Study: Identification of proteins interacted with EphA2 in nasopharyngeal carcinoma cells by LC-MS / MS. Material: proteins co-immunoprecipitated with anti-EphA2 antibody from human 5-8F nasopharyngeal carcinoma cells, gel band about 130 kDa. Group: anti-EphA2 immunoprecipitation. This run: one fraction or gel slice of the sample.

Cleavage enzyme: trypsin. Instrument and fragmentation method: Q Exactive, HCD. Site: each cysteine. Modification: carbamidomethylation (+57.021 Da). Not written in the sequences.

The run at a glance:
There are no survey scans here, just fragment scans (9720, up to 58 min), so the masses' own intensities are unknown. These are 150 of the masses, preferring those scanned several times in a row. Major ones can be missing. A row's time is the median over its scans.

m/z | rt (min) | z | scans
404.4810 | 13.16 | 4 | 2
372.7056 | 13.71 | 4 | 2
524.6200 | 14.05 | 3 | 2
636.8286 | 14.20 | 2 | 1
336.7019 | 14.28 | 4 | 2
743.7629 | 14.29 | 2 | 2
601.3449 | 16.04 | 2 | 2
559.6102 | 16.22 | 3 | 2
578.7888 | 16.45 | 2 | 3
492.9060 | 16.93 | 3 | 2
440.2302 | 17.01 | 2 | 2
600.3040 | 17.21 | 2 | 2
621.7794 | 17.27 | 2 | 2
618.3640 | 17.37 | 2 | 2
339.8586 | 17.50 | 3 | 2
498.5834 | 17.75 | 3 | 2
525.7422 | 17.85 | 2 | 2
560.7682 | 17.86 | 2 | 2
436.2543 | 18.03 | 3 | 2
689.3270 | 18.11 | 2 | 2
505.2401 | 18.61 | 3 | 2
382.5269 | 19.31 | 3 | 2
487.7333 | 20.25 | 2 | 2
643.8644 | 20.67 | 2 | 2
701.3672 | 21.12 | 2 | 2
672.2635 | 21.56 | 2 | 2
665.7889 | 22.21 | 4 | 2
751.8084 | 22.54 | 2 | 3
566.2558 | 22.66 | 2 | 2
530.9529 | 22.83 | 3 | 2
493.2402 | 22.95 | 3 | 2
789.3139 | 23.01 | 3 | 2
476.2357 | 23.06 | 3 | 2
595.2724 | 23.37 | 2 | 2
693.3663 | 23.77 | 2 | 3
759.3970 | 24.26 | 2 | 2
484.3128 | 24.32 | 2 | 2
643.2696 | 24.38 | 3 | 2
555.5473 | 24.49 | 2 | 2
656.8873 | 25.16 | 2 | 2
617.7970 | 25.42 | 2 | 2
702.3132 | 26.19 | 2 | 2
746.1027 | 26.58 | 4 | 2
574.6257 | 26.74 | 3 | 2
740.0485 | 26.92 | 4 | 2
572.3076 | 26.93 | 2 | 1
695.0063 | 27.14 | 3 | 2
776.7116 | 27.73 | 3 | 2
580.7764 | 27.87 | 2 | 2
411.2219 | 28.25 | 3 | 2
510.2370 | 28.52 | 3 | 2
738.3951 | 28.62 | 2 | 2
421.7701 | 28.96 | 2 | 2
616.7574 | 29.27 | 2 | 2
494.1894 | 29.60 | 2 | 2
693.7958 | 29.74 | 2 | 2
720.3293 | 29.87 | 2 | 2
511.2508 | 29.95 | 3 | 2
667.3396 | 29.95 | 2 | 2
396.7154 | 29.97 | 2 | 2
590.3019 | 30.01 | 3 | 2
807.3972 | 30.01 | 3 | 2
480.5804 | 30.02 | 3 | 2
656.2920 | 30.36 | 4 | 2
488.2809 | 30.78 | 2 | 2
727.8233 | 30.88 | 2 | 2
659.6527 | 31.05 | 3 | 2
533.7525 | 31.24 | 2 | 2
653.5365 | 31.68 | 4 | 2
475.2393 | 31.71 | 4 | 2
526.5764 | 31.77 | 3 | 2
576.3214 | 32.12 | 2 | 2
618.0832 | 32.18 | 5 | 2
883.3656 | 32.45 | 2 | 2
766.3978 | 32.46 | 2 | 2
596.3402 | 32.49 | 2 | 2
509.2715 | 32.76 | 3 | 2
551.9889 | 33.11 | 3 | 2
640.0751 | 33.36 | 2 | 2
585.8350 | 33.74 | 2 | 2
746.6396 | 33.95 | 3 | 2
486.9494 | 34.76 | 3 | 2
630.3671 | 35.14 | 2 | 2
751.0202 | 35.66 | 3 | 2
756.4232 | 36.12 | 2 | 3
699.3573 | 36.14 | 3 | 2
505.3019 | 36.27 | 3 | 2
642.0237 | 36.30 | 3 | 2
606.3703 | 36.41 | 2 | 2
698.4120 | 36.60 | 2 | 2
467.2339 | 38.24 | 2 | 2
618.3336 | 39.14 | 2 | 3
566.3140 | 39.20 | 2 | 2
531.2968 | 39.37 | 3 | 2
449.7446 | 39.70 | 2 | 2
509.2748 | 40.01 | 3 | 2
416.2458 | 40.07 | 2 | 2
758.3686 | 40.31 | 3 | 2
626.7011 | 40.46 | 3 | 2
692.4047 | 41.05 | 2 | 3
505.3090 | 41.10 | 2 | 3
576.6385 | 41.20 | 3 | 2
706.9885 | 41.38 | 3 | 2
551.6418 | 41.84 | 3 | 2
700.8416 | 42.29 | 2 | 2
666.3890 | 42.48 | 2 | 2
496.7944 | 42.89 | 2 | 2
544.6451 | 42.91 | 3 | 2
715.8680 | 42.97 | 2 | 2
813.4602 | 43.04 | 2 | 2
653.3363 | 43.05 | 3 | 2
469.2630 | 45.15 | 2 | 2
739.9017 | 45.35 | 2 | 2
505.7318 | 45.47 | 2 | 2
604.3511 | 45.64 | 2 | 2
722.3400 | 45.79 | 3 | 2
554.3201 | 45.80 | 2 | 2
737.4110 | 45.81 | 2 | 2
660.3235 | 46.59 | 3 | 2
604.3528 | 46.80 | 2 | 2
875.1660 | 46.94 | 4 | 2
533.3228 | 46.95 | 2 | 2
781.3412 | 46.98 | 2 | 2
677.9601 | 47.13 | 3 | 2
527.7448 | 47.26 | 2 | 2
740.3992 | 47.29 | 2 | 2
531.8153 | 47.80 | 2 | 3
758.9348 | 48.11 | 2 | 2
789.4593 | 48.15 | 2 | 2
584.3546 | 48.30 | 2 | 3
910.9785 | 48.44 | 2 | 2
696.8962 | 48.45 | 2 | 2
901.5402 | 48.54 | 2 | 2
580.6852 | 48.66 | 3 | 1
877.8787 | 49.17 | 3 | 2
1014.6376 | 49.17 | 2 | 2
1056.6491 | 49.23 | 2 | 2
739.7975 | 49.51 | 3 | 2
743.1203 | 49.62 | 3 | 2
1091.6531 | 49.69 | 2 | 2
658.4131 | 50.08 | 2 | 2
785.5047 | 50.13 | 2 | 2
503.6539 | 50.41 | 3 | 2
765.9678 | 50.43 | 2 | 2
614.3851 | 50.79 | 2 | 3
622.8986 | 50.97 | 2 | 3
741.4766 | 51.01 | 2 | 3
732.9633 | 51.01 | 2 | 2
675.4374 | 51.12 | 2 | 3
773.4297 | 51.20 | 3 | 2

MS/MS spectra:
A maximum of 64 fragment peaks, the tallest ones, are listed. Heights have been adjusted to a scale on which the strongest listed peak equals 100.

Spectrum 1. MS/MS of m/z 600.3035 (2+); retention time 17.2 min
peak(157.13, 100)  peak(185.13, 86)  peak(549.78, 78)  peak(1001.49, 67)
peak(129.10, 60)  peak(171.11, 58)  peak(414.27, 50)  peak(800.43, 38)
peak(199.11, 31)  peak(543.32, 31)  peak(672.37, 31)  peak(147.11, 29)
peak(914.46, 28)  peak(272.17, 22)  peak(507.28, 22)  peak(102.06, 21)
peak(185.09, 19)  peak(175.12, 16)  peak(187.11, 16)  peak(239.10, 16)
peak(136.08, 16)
Ions assigned: 549.78: y11 2+, 1001.49: y10, 171.11: a2, 800.43: y8, 199.11: b2, 543.32: y5, 672.37: y6, 914.46: y9, 272.17: y2, 102.06: imm E, 185.09: internal PS, 175.12: y1
Peptide: TPSNGAEGLTPR
Conf.: 99%

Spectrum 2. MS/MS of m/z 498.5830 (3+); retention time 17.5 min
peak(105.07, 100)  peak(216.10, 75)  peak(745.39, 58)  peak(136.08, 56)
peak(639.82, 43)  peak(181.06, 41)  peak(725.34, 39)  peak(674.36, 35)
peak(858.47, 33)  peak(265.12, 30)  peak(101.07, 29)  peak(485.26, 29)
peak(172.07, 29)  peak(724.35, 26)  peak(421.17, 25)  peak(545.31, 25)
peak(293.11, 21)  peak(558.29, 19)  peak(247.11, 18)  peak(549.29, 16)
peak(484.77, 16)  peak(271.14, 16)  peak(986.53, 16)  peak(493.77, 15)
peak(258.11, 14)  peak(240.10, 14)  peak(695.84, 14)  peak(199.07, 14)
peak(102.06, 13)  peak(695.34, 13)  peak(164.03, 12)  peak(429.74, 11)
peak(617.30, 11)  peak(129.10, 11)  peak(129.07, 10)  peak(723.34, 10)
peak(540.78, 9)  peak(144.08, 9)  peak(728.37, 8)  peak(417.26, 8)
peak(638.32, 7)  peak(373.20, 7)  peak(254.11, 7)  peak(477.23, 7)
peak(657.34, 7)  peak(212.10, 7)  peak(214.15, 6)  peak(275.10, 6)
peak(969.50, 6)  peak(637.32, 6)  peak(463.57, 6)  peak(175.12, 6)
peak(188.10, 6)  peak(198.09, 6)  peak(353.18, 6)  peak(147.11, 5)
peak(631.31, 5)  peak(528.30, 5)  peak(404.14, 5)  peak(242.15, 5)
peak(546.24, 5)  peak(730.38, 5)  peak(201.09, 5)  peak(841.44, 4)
Ions assigned: 216.10: b2, 745.39: y6, 136.08: imm Y, 639.82: y10 2+, 674.36: y5, 858.47: y7, 265.12: internal YE-CO, 101.07: imm Q, 485.26: y8-NH3 2+, 421.17: internal QYE, 545.31: y4, 293.11: internal YE, 558.29: y9 2+, 549.29: y9-H2O 2+, 484.77: y8-H2O 2+, 986.53: y8, 493.77: y8 2+, 258.11: internal EQ, 240.10: internal EQ-H2O, 695.84: y11-NH3 2+ M+1, 199.07: b2-NH3, 102.06: imm E, 695.34: y11-NH3 2+, 429.74: y7 2+, 129.10: y1-H2O, 728.37: y6-NH3, 373.20: y6 2+, 657.34: y5-NH3, 214.15: internal QL-CO, 275.10: internal YE-H2O, 969.50: y8-NH3, 188.10: a2, 198.09: b2-H2O, 147.11: y1, 631.31: y10-NH3 2+, 242.15: internal QL, 201.09: internal AE, 841.44: y7-NH3
Peptide: SQYEQLAEQNRK
Conf.: 99%

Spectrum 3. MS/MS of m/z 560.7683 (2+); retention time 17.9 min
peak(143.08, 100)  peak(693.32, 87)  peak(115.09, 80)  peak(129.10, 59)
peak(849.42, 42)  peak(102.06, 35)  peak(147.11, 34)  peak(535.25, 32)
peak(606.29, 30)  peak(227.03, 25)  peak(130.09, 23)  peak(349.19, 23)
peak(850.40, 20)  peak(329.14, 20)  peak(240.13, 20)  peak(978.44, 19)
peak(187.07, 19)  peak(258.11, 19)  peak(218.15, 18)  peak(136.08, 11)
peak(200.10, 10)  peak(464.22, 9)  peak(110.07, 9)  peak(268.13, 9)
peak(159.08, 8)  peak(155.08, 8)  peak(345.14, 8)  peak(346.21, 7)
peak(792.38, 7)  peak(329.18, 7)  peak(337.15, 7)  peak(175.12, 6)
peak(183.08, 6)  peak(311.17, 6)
Ions assigned: 143.08: b2, 693.32: y7, 115.09: a2, 129.10: y1-H2O, 849.42: y9, 102.06: imm E, 147.11: y1, 535.25: y5, 606.29: y6, 130.09: y1-NH3, 349.19: y3, 329.14: b4, 978.44: y10, 187.07: internal EG, 258.11: internal AEG, 218.15: y2, 464.22: y4, 159.08: internal SA, 345.14: internal SAAD, 792.38: y8, 329.18: internal VSAA
Peptide: AAEGVSAADMAK
Conf.: 99%

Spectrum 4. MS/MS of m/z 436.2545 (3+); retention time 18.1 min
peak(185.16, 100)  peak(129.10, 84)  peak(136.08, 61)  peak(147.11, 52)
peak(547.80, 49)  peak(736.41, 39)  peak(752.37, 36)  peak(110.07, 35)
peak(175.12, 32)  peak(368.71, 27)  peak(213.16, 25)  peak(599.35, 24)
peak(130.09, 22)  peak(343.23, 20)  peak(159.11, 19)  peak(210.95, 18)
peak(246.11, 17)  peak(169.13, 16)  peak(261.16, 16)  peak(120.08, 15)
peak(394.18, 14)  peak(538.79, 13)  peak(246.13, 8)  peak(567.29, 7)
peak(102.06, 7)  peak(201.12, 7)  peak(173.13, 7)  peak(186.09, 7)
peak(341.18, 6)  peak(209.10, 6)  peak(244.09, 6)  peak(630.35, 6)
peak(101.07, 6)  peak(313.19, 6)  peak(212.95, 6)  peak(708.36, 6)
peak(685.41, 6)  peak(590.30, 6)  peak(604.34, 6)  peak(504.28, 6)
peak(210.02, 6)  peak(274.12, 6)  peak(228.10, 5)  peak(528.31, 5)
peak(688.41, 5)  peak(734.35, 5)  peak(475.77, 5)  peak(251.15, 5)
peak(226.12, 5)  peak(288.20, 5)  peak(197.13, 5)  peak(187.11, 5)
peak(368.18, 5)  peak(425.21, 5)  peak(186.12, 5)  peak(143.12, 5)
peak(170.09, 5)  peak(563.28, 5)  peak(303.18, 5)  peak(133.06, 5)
Ions assigned: 185.16: a2, 129.10: y1-H2O, 147.11: y1, 547.80: y11 2+, 736.41: y7, 110.07: imm H, 368.71: y7 2+, 213.16: b2, 599.35: y6, 130.09: y1-NH3, 343.23: y3, 246.11: internal SGT, 169.13: internal PV-CO, 394.18: internal HAGQ, 538.79: y11-H2O 2+, 201.12: internal LS, 173.13: internal LS-CO, 186.09: internal GQ, 209.10: internal HA, 101.07: imm Q, 604.34: y12 2+, 504.28: y10 2+, 228.10: internal SGT-H2O, 528.31: y5, 251.15: internal IH, 226.12: internal QP, 197.13: internal PV
Peptide: VLSGTIHAGQPVK
Conf.: 99%

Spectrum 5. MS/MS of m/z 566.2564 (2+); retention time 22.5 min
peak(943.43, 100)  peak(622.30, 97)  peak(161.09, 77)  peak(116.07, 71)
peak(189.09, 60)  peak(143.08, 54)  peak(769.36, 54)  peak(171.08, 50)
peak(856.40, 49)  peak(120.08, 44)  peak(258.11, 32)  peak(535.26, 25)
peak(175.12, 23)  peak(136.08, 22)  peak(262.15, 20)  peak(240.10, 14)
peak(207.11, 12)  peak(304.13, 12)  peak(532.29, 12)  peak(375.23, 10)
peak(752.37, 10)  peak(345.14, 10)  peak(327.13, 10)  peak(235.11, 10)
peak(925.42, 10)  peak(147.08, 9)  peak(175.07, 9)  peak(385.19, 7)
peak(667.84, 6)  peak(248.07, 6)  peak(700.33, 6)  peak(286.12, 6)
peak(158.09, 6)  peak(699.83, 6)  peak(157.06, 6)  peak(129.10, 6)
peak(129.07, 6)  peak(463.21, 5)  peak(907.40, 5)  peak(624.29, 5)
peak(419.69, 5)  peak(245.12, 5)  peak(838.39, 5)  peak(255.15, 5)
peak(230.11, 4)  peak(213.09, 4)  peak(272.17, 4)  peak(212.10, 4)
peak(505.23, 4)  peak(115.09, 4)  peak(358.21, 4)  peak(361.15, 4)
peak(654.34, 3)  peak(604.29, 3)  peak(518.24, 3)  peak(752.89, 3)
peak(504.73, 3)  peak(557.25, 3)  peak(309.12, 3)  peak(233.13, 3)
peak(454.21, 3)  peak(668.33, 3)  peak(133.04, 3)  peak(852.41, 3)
Ions assigned: 943.43: y8, 622.30: y5, 161.09: a2, 189.09: b2, 769.36: y6, 171.08: b2-H2O, 856.40: y7, 120.08: imm F, 258.11: b3-H2O, 535.26: y4, 175.12: y1, 262.15: y2, 207.11: internal SF-CO, 375.23: y3, 345.14: b4-H2O, 235.11: internal SF, 925.42: y8-H2O, 147.08: internal SS-CO, 175.07: internal SS, 385.19: y6 2+, 248.07: internal SC, 158.09: y1-NH3, 157.06: internal SS-H2O, 463.21: y8-H2O 2+, 419.69: y7-H2O 2+, 245.12: y2-NH3, 838.39: y7-H2O, 358.21: y3-NH3, 361.15: internal SCL, 604.29: y5-H2O, 518.24: y4-NH3, 557.25: p-H2O 2+, 133.04: imm C(cam)
Peptide: STSSFSCLSR
Conf.: 99%

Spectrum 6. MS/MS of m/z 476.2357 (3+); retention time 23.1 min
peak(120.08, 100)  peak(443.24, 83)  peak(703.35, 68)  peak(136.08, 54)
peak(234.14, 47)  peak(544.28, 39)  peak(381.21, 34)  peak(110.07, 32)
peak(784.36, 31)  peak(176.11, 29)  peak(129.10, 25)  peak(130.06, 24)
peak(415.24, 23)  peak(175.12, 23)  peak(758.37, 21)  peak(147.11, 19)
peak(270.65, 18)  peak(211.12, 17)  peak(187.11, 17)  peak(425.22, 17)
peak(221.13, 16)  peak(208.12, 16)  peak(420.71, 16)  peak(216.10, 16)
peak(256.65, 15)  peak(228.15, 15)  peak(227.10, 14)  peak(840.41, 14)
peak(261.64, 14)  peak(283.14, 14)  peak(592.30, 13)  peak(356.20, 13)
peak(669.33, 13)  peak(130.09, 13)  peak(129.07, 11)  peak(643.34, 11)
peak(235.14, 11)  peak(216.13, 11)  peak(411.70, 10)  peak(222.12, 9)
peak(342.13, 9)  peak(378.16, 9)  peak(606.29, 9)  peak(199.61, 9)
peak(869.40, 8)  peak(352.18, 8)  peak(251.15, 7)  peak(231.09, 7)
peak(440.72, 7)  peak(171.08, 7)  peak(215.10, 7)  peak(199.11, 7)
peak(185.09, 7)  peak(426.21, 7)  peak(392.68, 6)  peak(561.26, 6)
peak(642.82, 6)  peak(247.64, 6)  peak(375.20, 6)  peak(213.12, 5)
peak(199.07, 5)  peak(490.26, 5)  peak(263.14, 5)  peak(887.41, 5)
Ions assigned: 120.08: imm F, 443.24: b4, 136.08: imm Y, 234.14: y2, 544.28: y4, 381.21: y3, 784.36: b7, 129.10: y1-H2O, 415.24: a4, 758.37: y6, 147.11: y1, 270.65: b5 2+, 211.12: b2-NH3, 187.11: internal DV-CO, 425.22: b4-H2O, 216.10: internal QS, 228.15: b2, 227.10: internal PE, 261.64: b5-H2O 2+, 356.20: b3, 669.33: b6, 130.09: y1-NH3, 643.34: y5, 235.14: internal VY-CO, 216.13: y2-H2O, 222.12: b4 2+, 342.13: internal PED, 378.16: internal DVY, 869.40: y7-H2O, 215.10: internal DV, 199.11: internal PE-CO, 185.09: internal SP, 426.21: b4-NH3, 392.68: b7 2+, 213.12: b4-H2O 2+, 263.14: internal VY, 887.41: y7
Peptide: ARQSPEDVYFSK
Conf.: 99%

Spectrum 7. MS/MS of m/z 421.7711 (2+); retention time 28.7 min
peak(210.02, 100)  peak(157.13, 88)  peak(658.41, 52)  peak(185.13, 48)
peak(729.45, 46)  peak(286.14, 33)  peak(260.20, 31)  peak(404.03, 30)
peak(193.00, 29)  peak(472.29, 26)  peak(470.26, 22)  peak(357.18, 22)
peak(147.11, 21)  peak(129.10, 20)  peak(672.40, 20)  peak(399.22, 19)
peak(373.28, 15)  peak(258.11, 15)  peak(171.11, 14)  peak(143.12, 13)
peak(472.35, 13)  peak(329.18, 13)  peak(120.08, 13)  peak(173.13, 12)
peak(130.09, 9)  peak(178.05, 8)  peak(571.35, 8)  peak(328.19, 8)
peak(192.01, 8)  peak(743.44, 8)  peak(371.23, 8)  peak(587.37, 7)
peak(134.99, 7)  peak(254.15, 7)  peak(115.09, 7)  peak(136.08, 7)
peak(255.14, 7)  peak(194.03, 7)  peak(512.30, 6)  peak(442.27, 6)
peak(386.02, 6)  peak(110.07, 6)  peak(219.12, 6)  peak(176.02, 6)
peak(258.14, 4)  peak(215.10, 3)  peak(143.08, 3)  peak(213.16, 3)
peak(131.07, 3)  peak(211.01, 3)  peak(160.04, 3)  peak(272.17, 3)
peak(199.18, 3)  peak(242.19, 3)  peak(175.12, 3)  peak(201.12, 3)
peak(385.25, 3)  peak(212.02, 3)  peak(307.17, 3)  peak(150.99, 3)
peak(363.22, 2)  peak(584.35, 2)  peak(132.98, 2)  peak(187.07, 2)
Ions assigned: 157.13: a2, 658.41: y6, 185.13: b2, 729.45: y7, 286.14: internal ADV, 260.20: y2, 470.26: b5, 357.18: internal AADV, 147.11: y1, 129.10: y1-H2O, 399.22: internal ADVI, 373.28: y3, 258.11: internal AAD, 472.35: y4, 130.09: y1-NH3, 328.19: internal DVI, 587.37: y5, 242.19: y2-H2O
Peptide: LAADVILK
Conf.: 99%

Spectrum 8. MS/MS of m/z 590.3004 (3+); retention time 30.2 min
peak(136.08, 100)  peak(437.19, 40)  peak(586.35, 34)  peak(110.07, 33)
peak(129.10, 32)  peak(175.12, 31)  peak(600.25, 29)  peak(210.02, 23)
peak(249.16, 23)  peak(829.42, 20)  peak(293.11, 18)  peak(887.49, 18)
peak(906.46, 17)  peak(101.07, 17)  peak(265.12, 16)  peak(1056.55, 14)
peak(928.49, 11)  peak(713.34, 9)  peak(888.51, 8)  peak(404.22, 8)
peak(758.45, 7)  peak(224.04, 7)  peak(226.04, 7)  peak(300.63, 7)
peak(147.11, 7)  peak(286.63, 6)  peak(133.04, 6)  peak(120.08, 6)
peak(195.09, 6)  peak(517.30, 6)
Ions assigned: 136.08: imm Y, 437.19: b4, 586.35: y4, 110.07: imm H, 175.12: y1, 600.25: b5, 829.42: y6, 101.07: imm Q, 1056.55: y8, 713.34: b6, 300.63: b5 2+, 195.09: b2
Peptide: HGNQYIQVNEPWKR
Conf.: 99%

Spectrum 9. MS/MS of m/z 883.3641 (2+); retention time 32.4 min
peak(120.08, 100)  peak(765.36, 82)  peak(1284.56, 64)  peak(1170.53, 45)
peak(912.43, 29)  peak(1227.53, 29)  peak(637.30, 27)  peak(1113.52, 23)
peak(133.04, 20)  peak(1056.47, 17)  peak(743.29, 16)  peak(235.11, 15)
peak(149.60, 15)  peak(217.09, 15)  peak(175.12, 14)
Ions assigned: 120.08: imm F, 765.36: y9, 1284.56: y16, 1170.53: y14, 912.43: y10, 1227.53: y15, 637.30: y7, 1113.52: y13, 133.04: imm C(cam), 1056.47: y12, 235.11: b2, 217.09: b2-H2O, 175.12: y1
Peptide: FSSCGGGGGSFGAGGGFGSR
Conf.: 90%

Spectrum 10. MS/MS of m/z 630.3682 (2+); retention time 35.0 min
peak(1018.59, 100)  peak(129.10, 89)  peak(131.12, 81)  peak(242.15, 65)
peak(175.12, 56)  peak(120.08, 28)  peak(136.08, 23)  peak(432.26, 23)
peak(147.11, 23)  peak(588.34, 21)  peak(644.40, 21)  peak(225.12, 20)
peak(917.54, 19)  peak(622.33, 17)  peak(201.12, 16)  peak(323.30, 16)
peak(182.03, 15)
Ions assigned: 1018.59: y10, 242.15: b2, 175.12: y1, 432.26: y4, 644.40: y6, 225.12: b2-NH3, 917.54: y9
Peptide: LQTSSVLVSGLR
Conf.: 90%

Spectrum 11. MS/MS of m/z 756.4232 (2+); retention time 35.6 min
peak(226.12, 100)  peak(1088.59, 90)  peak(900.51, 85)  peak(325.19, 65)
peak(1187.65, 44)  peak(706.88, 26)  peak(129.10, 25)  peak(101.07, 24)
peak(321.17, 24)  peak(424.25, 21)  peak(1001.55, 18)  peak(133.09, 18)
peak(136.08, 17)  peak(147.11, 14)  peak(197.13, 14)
Ions assigned: 226.12: internal PQ, 1088.59: y10, 900.51: y8, 325.19: b3, 1187.65: y11, 706.88: y13 2+, 101.07: imm Q, 424.25: b4, 1001.55: y9, 197.13: b2
Peptide: VPQVSTPTLVEVSR
Conf.: 90%

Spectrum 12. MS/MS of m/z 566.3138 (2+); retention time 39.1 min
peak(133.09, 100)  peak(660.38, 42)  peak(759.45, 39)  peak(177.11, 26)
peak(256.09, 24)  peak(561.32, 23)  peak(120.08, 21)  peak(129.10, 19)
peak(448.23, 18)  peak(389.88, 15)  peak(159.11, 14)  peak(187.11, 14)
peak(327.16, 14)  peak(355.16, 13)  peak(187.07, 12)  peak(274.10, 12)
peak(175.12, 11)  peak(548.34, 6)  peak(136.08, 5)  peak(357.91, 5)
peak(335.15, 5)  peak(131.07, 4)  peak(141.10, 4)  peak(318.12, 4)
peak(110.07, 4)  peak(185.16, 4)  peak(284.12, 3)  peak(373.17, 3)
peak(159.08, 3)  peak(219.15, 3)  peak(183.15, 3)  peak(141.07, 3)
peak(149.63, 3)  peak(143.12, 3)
Ions assigned: 660.38: y5, 759.45: y6, 256.09: b3-H2O, 561.32: y4, 448.23: y3, 159.11: internal SV-CO, 187.11: internal SV, 355.16: b4-H2O, 187.07: b2, 274.10: b3, 175.12: y1, 335.15: y2, 318.12: y2-NH3, 373.17: b4, 159.08: a2
Peptide: ADSVVVLLCR
Conf.: 99%

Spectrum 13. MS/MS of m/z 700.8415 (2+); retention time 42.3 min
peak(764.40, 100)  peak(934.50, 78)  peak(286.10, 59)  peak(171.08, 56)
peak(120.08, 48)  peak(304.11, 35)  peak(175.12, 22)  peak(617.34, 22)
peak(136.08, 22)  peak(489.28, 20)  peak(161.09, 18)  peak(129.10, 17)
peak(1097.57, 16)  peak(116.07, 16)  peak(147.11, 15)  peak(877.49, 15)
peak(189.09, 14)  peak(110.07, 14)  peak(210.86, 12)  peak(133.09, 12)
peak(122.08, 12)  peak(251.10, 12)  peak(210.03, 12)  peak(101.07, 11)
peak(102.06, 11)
Ions assigned: 764.40: y6, 934.50: y8, 286.10: b3-H2O, 171.08: b2-H2O, 120.08: imm F, 304.11: b3, 175.12: y1, 617.34: y5, 136.08: imm Y, 489.28: y4, 161.09: a2, 1097.57: y9, 877.49: y7, 189.09: b2, 101.07: imm Q
Peptide: STDYGIFQINSR
Conf.: 99%

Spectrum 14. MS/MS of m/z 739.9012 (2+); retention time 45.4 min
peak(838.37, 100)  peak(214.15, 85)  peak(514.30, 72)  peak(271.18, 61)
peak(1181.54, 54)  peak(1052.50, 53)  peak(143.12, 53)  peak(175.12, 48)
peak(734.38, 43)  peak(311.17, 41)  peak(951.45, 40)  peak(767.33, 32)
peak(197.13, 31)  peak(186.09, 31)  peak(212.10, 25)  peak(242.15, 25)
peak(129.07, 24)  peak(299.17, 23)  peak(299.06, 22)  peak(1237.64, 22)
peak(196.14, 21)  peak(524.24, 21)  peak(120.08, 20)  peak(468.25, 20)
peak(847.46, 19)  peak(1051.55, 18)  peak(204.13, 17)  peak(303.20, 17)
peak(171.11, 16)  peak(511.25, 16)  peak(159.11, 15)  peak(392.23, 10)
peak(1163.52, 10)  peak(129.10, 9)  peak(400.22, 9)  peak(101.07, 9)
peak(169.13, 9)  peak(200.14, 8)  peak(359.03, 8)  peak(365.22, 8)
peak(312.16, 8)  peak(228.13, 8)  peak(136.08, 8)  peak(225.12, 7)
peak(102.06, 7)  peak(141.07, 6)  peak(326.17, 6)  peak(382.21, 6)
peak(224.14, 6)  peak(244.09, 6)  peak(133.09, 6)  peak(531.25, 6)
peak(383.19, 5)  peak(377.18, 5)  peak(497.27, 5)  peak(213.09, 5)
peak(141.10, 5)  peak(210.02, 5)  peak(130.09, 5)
Ions assigned: 214.15: a2, 514.30: y5, 734.38: y7, 311.17: b3-H2O, 242.15: b2, 1237.64: y12, 120.08: imm F, 468.25: b5-NH3, 847.46: y8, 1051.55: y10, 204.13: y2, 303.20: y3, 129.10: y1-H2O, 400.22: y4-NH3, 101.07: a1, 312.16: b3-NH3, 136.08: imm Y, 225.12: b2-NH3, 224.14: b2-H2O, 497.27: y5-NH3, 130.09: y1-NH3
Peptide: QISVGFIGYPNVGK
Conf.: 99%

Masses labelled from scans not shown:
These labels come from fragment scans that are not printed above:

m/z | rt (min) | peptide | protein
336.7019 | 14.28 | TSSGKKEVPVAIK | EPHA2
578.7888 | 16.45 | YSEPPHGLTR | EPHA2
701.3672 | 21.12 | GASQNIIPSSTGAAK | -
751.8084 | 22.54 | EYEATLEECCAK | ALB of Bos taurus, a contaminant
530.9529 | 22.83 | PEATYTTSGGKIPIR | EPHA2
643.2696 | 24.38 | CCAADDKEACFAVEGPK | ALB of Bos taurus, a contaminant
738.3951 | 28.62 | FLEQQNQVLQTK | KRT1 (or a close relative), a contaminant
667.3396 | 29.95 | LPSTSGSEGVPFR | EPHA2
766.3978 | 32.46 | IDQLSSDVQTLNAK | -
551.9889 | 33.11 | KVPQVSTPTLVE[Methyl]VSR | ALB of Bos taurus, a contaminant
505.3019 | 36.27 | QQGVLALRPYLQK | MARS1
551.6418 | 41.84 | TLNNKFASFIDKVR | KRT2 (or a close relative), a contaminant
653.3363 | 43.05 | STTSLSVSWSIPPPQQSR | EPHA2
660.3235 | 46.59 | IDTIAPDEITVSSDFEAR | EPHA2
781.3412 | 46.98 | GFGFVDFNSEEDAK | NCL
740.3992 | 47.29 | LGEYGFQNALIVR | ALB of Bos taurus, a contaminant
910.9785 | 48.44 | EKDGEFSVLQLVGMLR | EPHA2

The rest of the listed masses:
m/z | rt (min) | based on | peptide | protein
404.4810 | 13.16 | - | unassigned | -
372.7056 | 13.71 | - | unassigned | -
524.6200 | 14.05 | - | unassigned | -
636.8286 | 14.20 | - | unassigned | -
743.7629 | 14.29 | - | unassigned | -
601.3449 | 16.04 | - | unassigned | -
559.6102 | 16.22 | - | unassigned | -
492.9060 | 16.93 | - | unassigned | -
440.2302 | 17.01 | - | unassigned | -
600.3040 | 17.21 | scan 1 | TPSNGAEGLTPR | CDC5L
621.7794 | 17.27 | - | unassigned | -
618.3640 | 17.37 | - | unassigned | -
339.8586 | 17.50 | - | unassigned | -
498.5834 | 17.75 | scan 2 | SQYEQLAEQNRK | KRT10 (or a close relative), a contaminant
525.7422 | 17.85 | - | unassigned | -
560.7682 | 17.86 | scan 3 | AAEGVSAADMAK | RBM28
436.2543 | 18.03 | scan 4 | VLSGTIHAGQPVK | EFTUD2
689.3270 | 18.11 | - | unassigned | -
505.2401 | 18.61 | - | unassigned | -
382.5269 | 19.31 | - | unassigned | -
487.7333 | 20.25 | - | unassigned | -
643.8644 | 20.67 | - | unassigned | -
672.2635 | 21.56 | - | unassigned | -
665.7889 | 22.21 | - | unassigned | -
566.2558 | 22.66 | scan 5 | STSSFSCLSR | KRT2 (or a close relative), a contaminant
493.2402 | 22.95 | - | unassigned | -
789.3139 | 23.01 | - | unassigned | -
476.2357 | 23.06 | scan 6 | ARQSPEDVYFSK | EPHA2
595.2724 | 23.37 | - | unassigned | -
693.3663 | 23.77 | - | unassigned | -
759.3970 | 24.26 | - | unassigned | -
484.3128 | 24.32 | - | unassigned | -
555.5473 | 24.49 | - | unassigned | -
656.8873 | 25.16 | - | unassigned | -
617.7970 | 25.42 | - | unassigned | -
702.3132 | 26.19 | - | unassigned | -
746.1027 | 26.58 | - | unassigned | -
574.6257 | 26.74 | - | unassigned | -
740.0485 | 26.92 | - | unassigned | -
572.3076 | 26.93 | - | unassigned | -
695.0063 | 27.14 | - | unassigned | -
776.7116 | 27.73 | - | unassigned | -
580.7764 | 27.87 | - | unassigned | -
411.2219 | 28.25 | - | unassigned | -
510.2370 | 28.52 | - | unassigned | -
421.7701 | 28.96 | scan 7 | LAADVILK | CIP2A
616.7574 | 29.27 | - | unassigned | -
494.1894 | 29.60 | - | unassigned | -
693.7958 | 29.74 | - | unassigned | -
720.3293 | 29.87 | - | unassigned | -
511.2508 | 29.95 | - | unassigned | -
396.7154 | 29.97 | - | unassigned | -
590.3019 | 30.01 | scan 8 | HGNQYIQVNEPWKR | MARS1
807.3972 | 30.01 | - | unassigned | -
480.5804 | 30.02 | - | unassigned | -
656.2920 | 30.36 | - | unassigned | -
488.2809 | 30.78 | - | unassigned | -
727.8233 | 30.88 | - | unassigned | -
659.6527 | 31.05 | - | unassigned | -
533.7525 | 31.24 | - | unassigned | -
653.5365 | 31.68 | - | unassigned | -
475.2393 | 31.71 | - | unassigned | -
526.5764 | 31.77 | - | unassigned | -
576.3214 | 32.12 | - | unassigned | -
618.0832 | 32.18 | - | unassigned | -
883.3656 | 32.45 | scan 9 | FSSCGGGGGSFGAGGGFGSR | KRT1 (or a close relative), a contaminant
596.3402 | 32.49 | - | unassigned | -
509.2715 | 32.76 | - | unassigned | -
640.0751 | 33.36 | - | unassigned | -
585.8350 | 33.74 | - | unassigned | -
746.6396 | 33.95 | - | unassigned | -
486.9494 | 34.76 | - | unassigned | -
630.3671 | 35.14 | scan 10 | LQTSSVLVSGLR | UBA1
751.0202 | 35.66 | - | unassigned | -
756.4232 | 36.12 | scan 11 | VPQVSTPTLVEVSR | ALB of Bos taurus, a contaminant
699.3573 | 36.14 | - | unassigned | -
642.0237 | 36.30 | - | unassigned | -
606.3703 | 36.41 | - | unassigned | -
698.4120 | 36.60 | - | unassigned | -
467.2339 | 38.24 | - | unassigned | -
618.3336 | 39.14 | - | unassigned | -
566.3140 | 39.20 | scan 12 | ADSVVVLLCR | UPF1
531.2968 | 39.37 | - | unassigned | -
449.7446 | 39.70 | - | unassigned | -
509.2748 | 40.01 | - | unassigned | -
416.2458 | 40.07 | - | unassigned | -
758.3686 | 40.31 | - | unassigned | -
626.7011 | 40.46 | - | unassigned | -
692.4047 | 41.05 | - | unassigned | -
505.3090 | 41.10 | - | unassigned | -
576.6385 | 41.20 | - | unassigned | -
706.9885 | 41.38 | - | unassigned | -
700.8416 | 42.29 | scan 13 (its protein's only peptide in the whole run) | STDYGIFQINSR | LYZ (rests on one peptide)
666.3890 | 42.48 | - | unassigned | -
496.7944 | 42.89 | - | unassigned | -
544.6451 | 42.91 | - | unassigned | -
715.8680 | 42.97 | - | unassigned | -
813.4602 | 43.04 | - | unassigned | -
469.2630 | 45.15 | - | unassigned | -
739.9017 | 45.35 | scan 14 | QISVGFIGYPNVGK | GNL2
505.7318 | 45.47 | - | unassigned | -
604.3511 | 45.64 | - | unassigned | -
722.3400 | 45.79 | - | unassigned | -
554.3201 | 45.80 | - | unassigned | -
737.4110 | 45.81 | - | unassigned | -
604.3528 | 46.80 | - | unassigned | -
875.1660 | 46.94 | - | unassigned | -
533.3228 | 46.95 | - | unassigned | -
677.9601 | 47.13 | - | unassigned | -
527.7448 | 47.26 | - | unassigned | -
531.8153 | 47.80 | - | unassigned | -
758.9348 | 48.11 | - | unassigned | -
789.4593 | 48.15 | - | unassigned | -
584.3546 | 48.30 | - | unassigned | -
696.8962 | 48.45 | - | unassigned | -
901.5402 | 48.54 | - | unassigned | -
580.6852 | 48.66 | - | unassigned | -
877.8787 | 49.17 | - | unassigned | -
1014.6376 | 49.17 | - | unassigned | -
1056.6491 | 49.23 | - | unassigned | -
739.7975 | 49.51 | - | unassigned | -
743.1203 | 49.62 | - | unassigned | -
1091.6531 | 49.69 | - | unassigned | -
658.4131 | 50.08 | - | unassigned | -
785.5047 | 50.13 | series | likely a PEG-type polymer or detergent, one of a series with steps of C2H4O | -
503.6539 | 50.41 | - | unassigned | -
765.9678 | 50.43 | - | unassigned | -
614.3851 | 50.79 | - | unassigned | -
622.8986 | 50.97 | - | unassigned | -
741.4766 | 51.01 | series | likely a PEG-type polymer or detergent, one of a series with steps of C2H4O | -
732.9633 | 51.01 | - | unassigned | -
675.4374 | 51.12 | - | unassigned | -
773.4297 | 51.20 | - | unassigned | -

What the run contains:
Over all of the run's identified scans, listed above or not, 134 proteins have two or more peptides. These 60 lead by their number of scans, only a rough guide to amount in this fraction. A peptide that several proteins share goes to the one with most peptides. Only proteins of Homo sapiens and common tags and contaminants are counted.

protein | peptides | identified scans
Albumin (ALB, P02769, Bos taurus), a common contaminant | 75 | 207
Ephrin type-A receptor 2 (EPHA2, P29317) | 65 | 149
Keratin, type II cytoskeletal 1 (KRT1, P04264), a common contaminant | 37 | 53
Heterogeneous nuclear ribonucleoprotein U (HNRNPU, Q00839) | 30 | 52
Keratin, type I cytoskeletal 10 (KRT10, P13645), a common contaminant | 33 | 47
Keratin, type II cytoskeletal 2 epidermal (KRT2, P35908), a common contaminant | 34 | 46
Keratin, type I cytoskeletal 9 (KRT9, P35527), a common contaminant | 29 | 42
Protein CIP2A (CIP2A, Q8TCG1) | 15 | 22
DNA topoisomerase 1 (TOP1, P11387) | 15 | 18
Eukaryotic translation initiation factor 3 subunit C-like protein (EIF3CL, B5ME19) (or a close relative) | 13 | 16
Nucleolin (NCL, P19338) | 13 | 15
Protein phosphatase 1 regulatory subunit 12A (PPP1R12A, O14974) | 13 | 14
Keratin, type I cytoskeletal 14 (KRT14, P02533), a common contaminant | 11 | 12
Clustered mitochondria protein homolog (CLUH, O75153) | 11 | 12
Elongation factor 2 (EEF2, P13639) | 11 | 12
RNA cytidine acetyltransferase (NAT10, Q9H0A0) | 11 | 12
Sodium/potassium-transporting ATPase subunit alpha-1 (ATP1A1, P05023) | 10 | 12
Trypsin (P00761, Sus scrofa), a common contaminant | 4 | 12
Keratin, type II cytoskeletal 6C (KRT6C, P48668) (or a close relative), a common contaminant | 11 | 11
Echinoderm microtubule-associated protein-like 4 (EML4, Q9HC35) | 9 | 11
Hornerin (HRNR, Q86YZ3), a common contaminant | 10 | 10
Heat shock protein HSP 90-beta (HSP90AB1, P08238) | 9 | 10
Beta-lactoglobulin (LGB, P02754, Bos taurus), a common contaminant | 8 | 10
Ubiquitin-like modifier-activating enzyme 1 (UBA1, P22314) | 8 | 9
RNA-binding protein 28 (RBM28, Q9NW13) | 7 | 9
Unconventional myosin-Ic (MYO1C, O00159) | 8 | 8
Regulator of nonsense transcripts 1 (UPF1, Q92900) | 8 | 8
Cullin-associated NEDD8-dissociated protein 1 (CAND1, Q86VP6) | 8 | 8
Keratin, type II cytoskeletal 5 (KRT5, P13647), a common contaminant | 7 | 8
116 kDa U5 small nuclear ribonucleoprotein component (EFTUD2, Q15029) | 7 | 8
Transcription intermediary factor 1-beta (TRIM28, Q13263) | 6 | 8
Caprin-1 (CAPRIN1, Q14444) | 7 | 7
DNA replication licensing factor MCM2 (MCM2, P49736) | 7 | 7
Vinculin (VCL, P18206) | 7 | 7
Eukaryotic translation initiation factor 3 subunit B (EIF3B, P55884) | 6 | 7
Importin-5 (IPO5, O00410) | 6 | 6
Pre-mRNA-processing factor 6 (PRPF6, O94906) | 6 | 6
26S proteasome non-ATPase regulatory subunit 1 (PSMD1, Q99460) | 6 | 6
Cell division cycle 5-like protein (CDC5L, Q99459) | 6 | 6
ATP-citrate synthase (ACLY, P53396) | 6 | 6
Albumin (ALB, P02768) | 6 | 6
Keratin, type I cytoskeletal 16 (KRT16, P08779), a common contaminant | 6 | 6
Staphylococcal nuclease domain-containing protein 1 (SND1, Q7KZF4) | 6 | 6
Sarcoplasmic/endoplasmic reticulum calcium ATPase 2 (ATP2A2, P16615) | 6 | 6
Probable ATP-dependent RNA helicase DDX46 (DDX46, Q7L014) | 6 | 6
DNA replication licensing factor MCM3 (MCM3, P25205) | 5 | 5
28S rRNA (cytosine(4447)-C(5))-methyltransferase (NOP2, P46087) | 5 | 5
AP-2 complex subunit alpha-1 (AP2A1, O95782) | 5 | 5
Nck-associated protein 1 (NCKAP1, Q9Y2A7) | 5 | 5
Splicing factor 3B subunit 3 (SF3B3, Q15393) | 5 | 5
Bifunctional glutamate/proline--tRNA ligase (EPRS1, P07814) | 5 | 5
Endoplasmin (HSP90B1, P14625) | 4 | 5
Poly [ADP-ribose] polymerase 1 (PARP1, P09874) | 4 | 5
Alpha-S2-casein (CSN1S2, P02663, Bos taurus), a common contaminant | 4 | 5
Actin, cytoplasmic 2 (ACTG1, P63261) (or a close relative) | 4 | 4
Ankycorbin (RAI14, Q9P0K7) | 4 | 4
Aspartyl/asparaginyl beta-hydroxylase (ASPH, Q12797) | 4 | 4
Eukaryotic translation initiation factor 3 subunit A (EIF3A, Q14152) | 4 | 4
ATP-binding cassette sub-family F member 1 (ABCF1, Q8NE71) | 4 | 4
ATP-dependent RNA helicase DDX54 (DDX54, Q8TDD1) | 4 | 4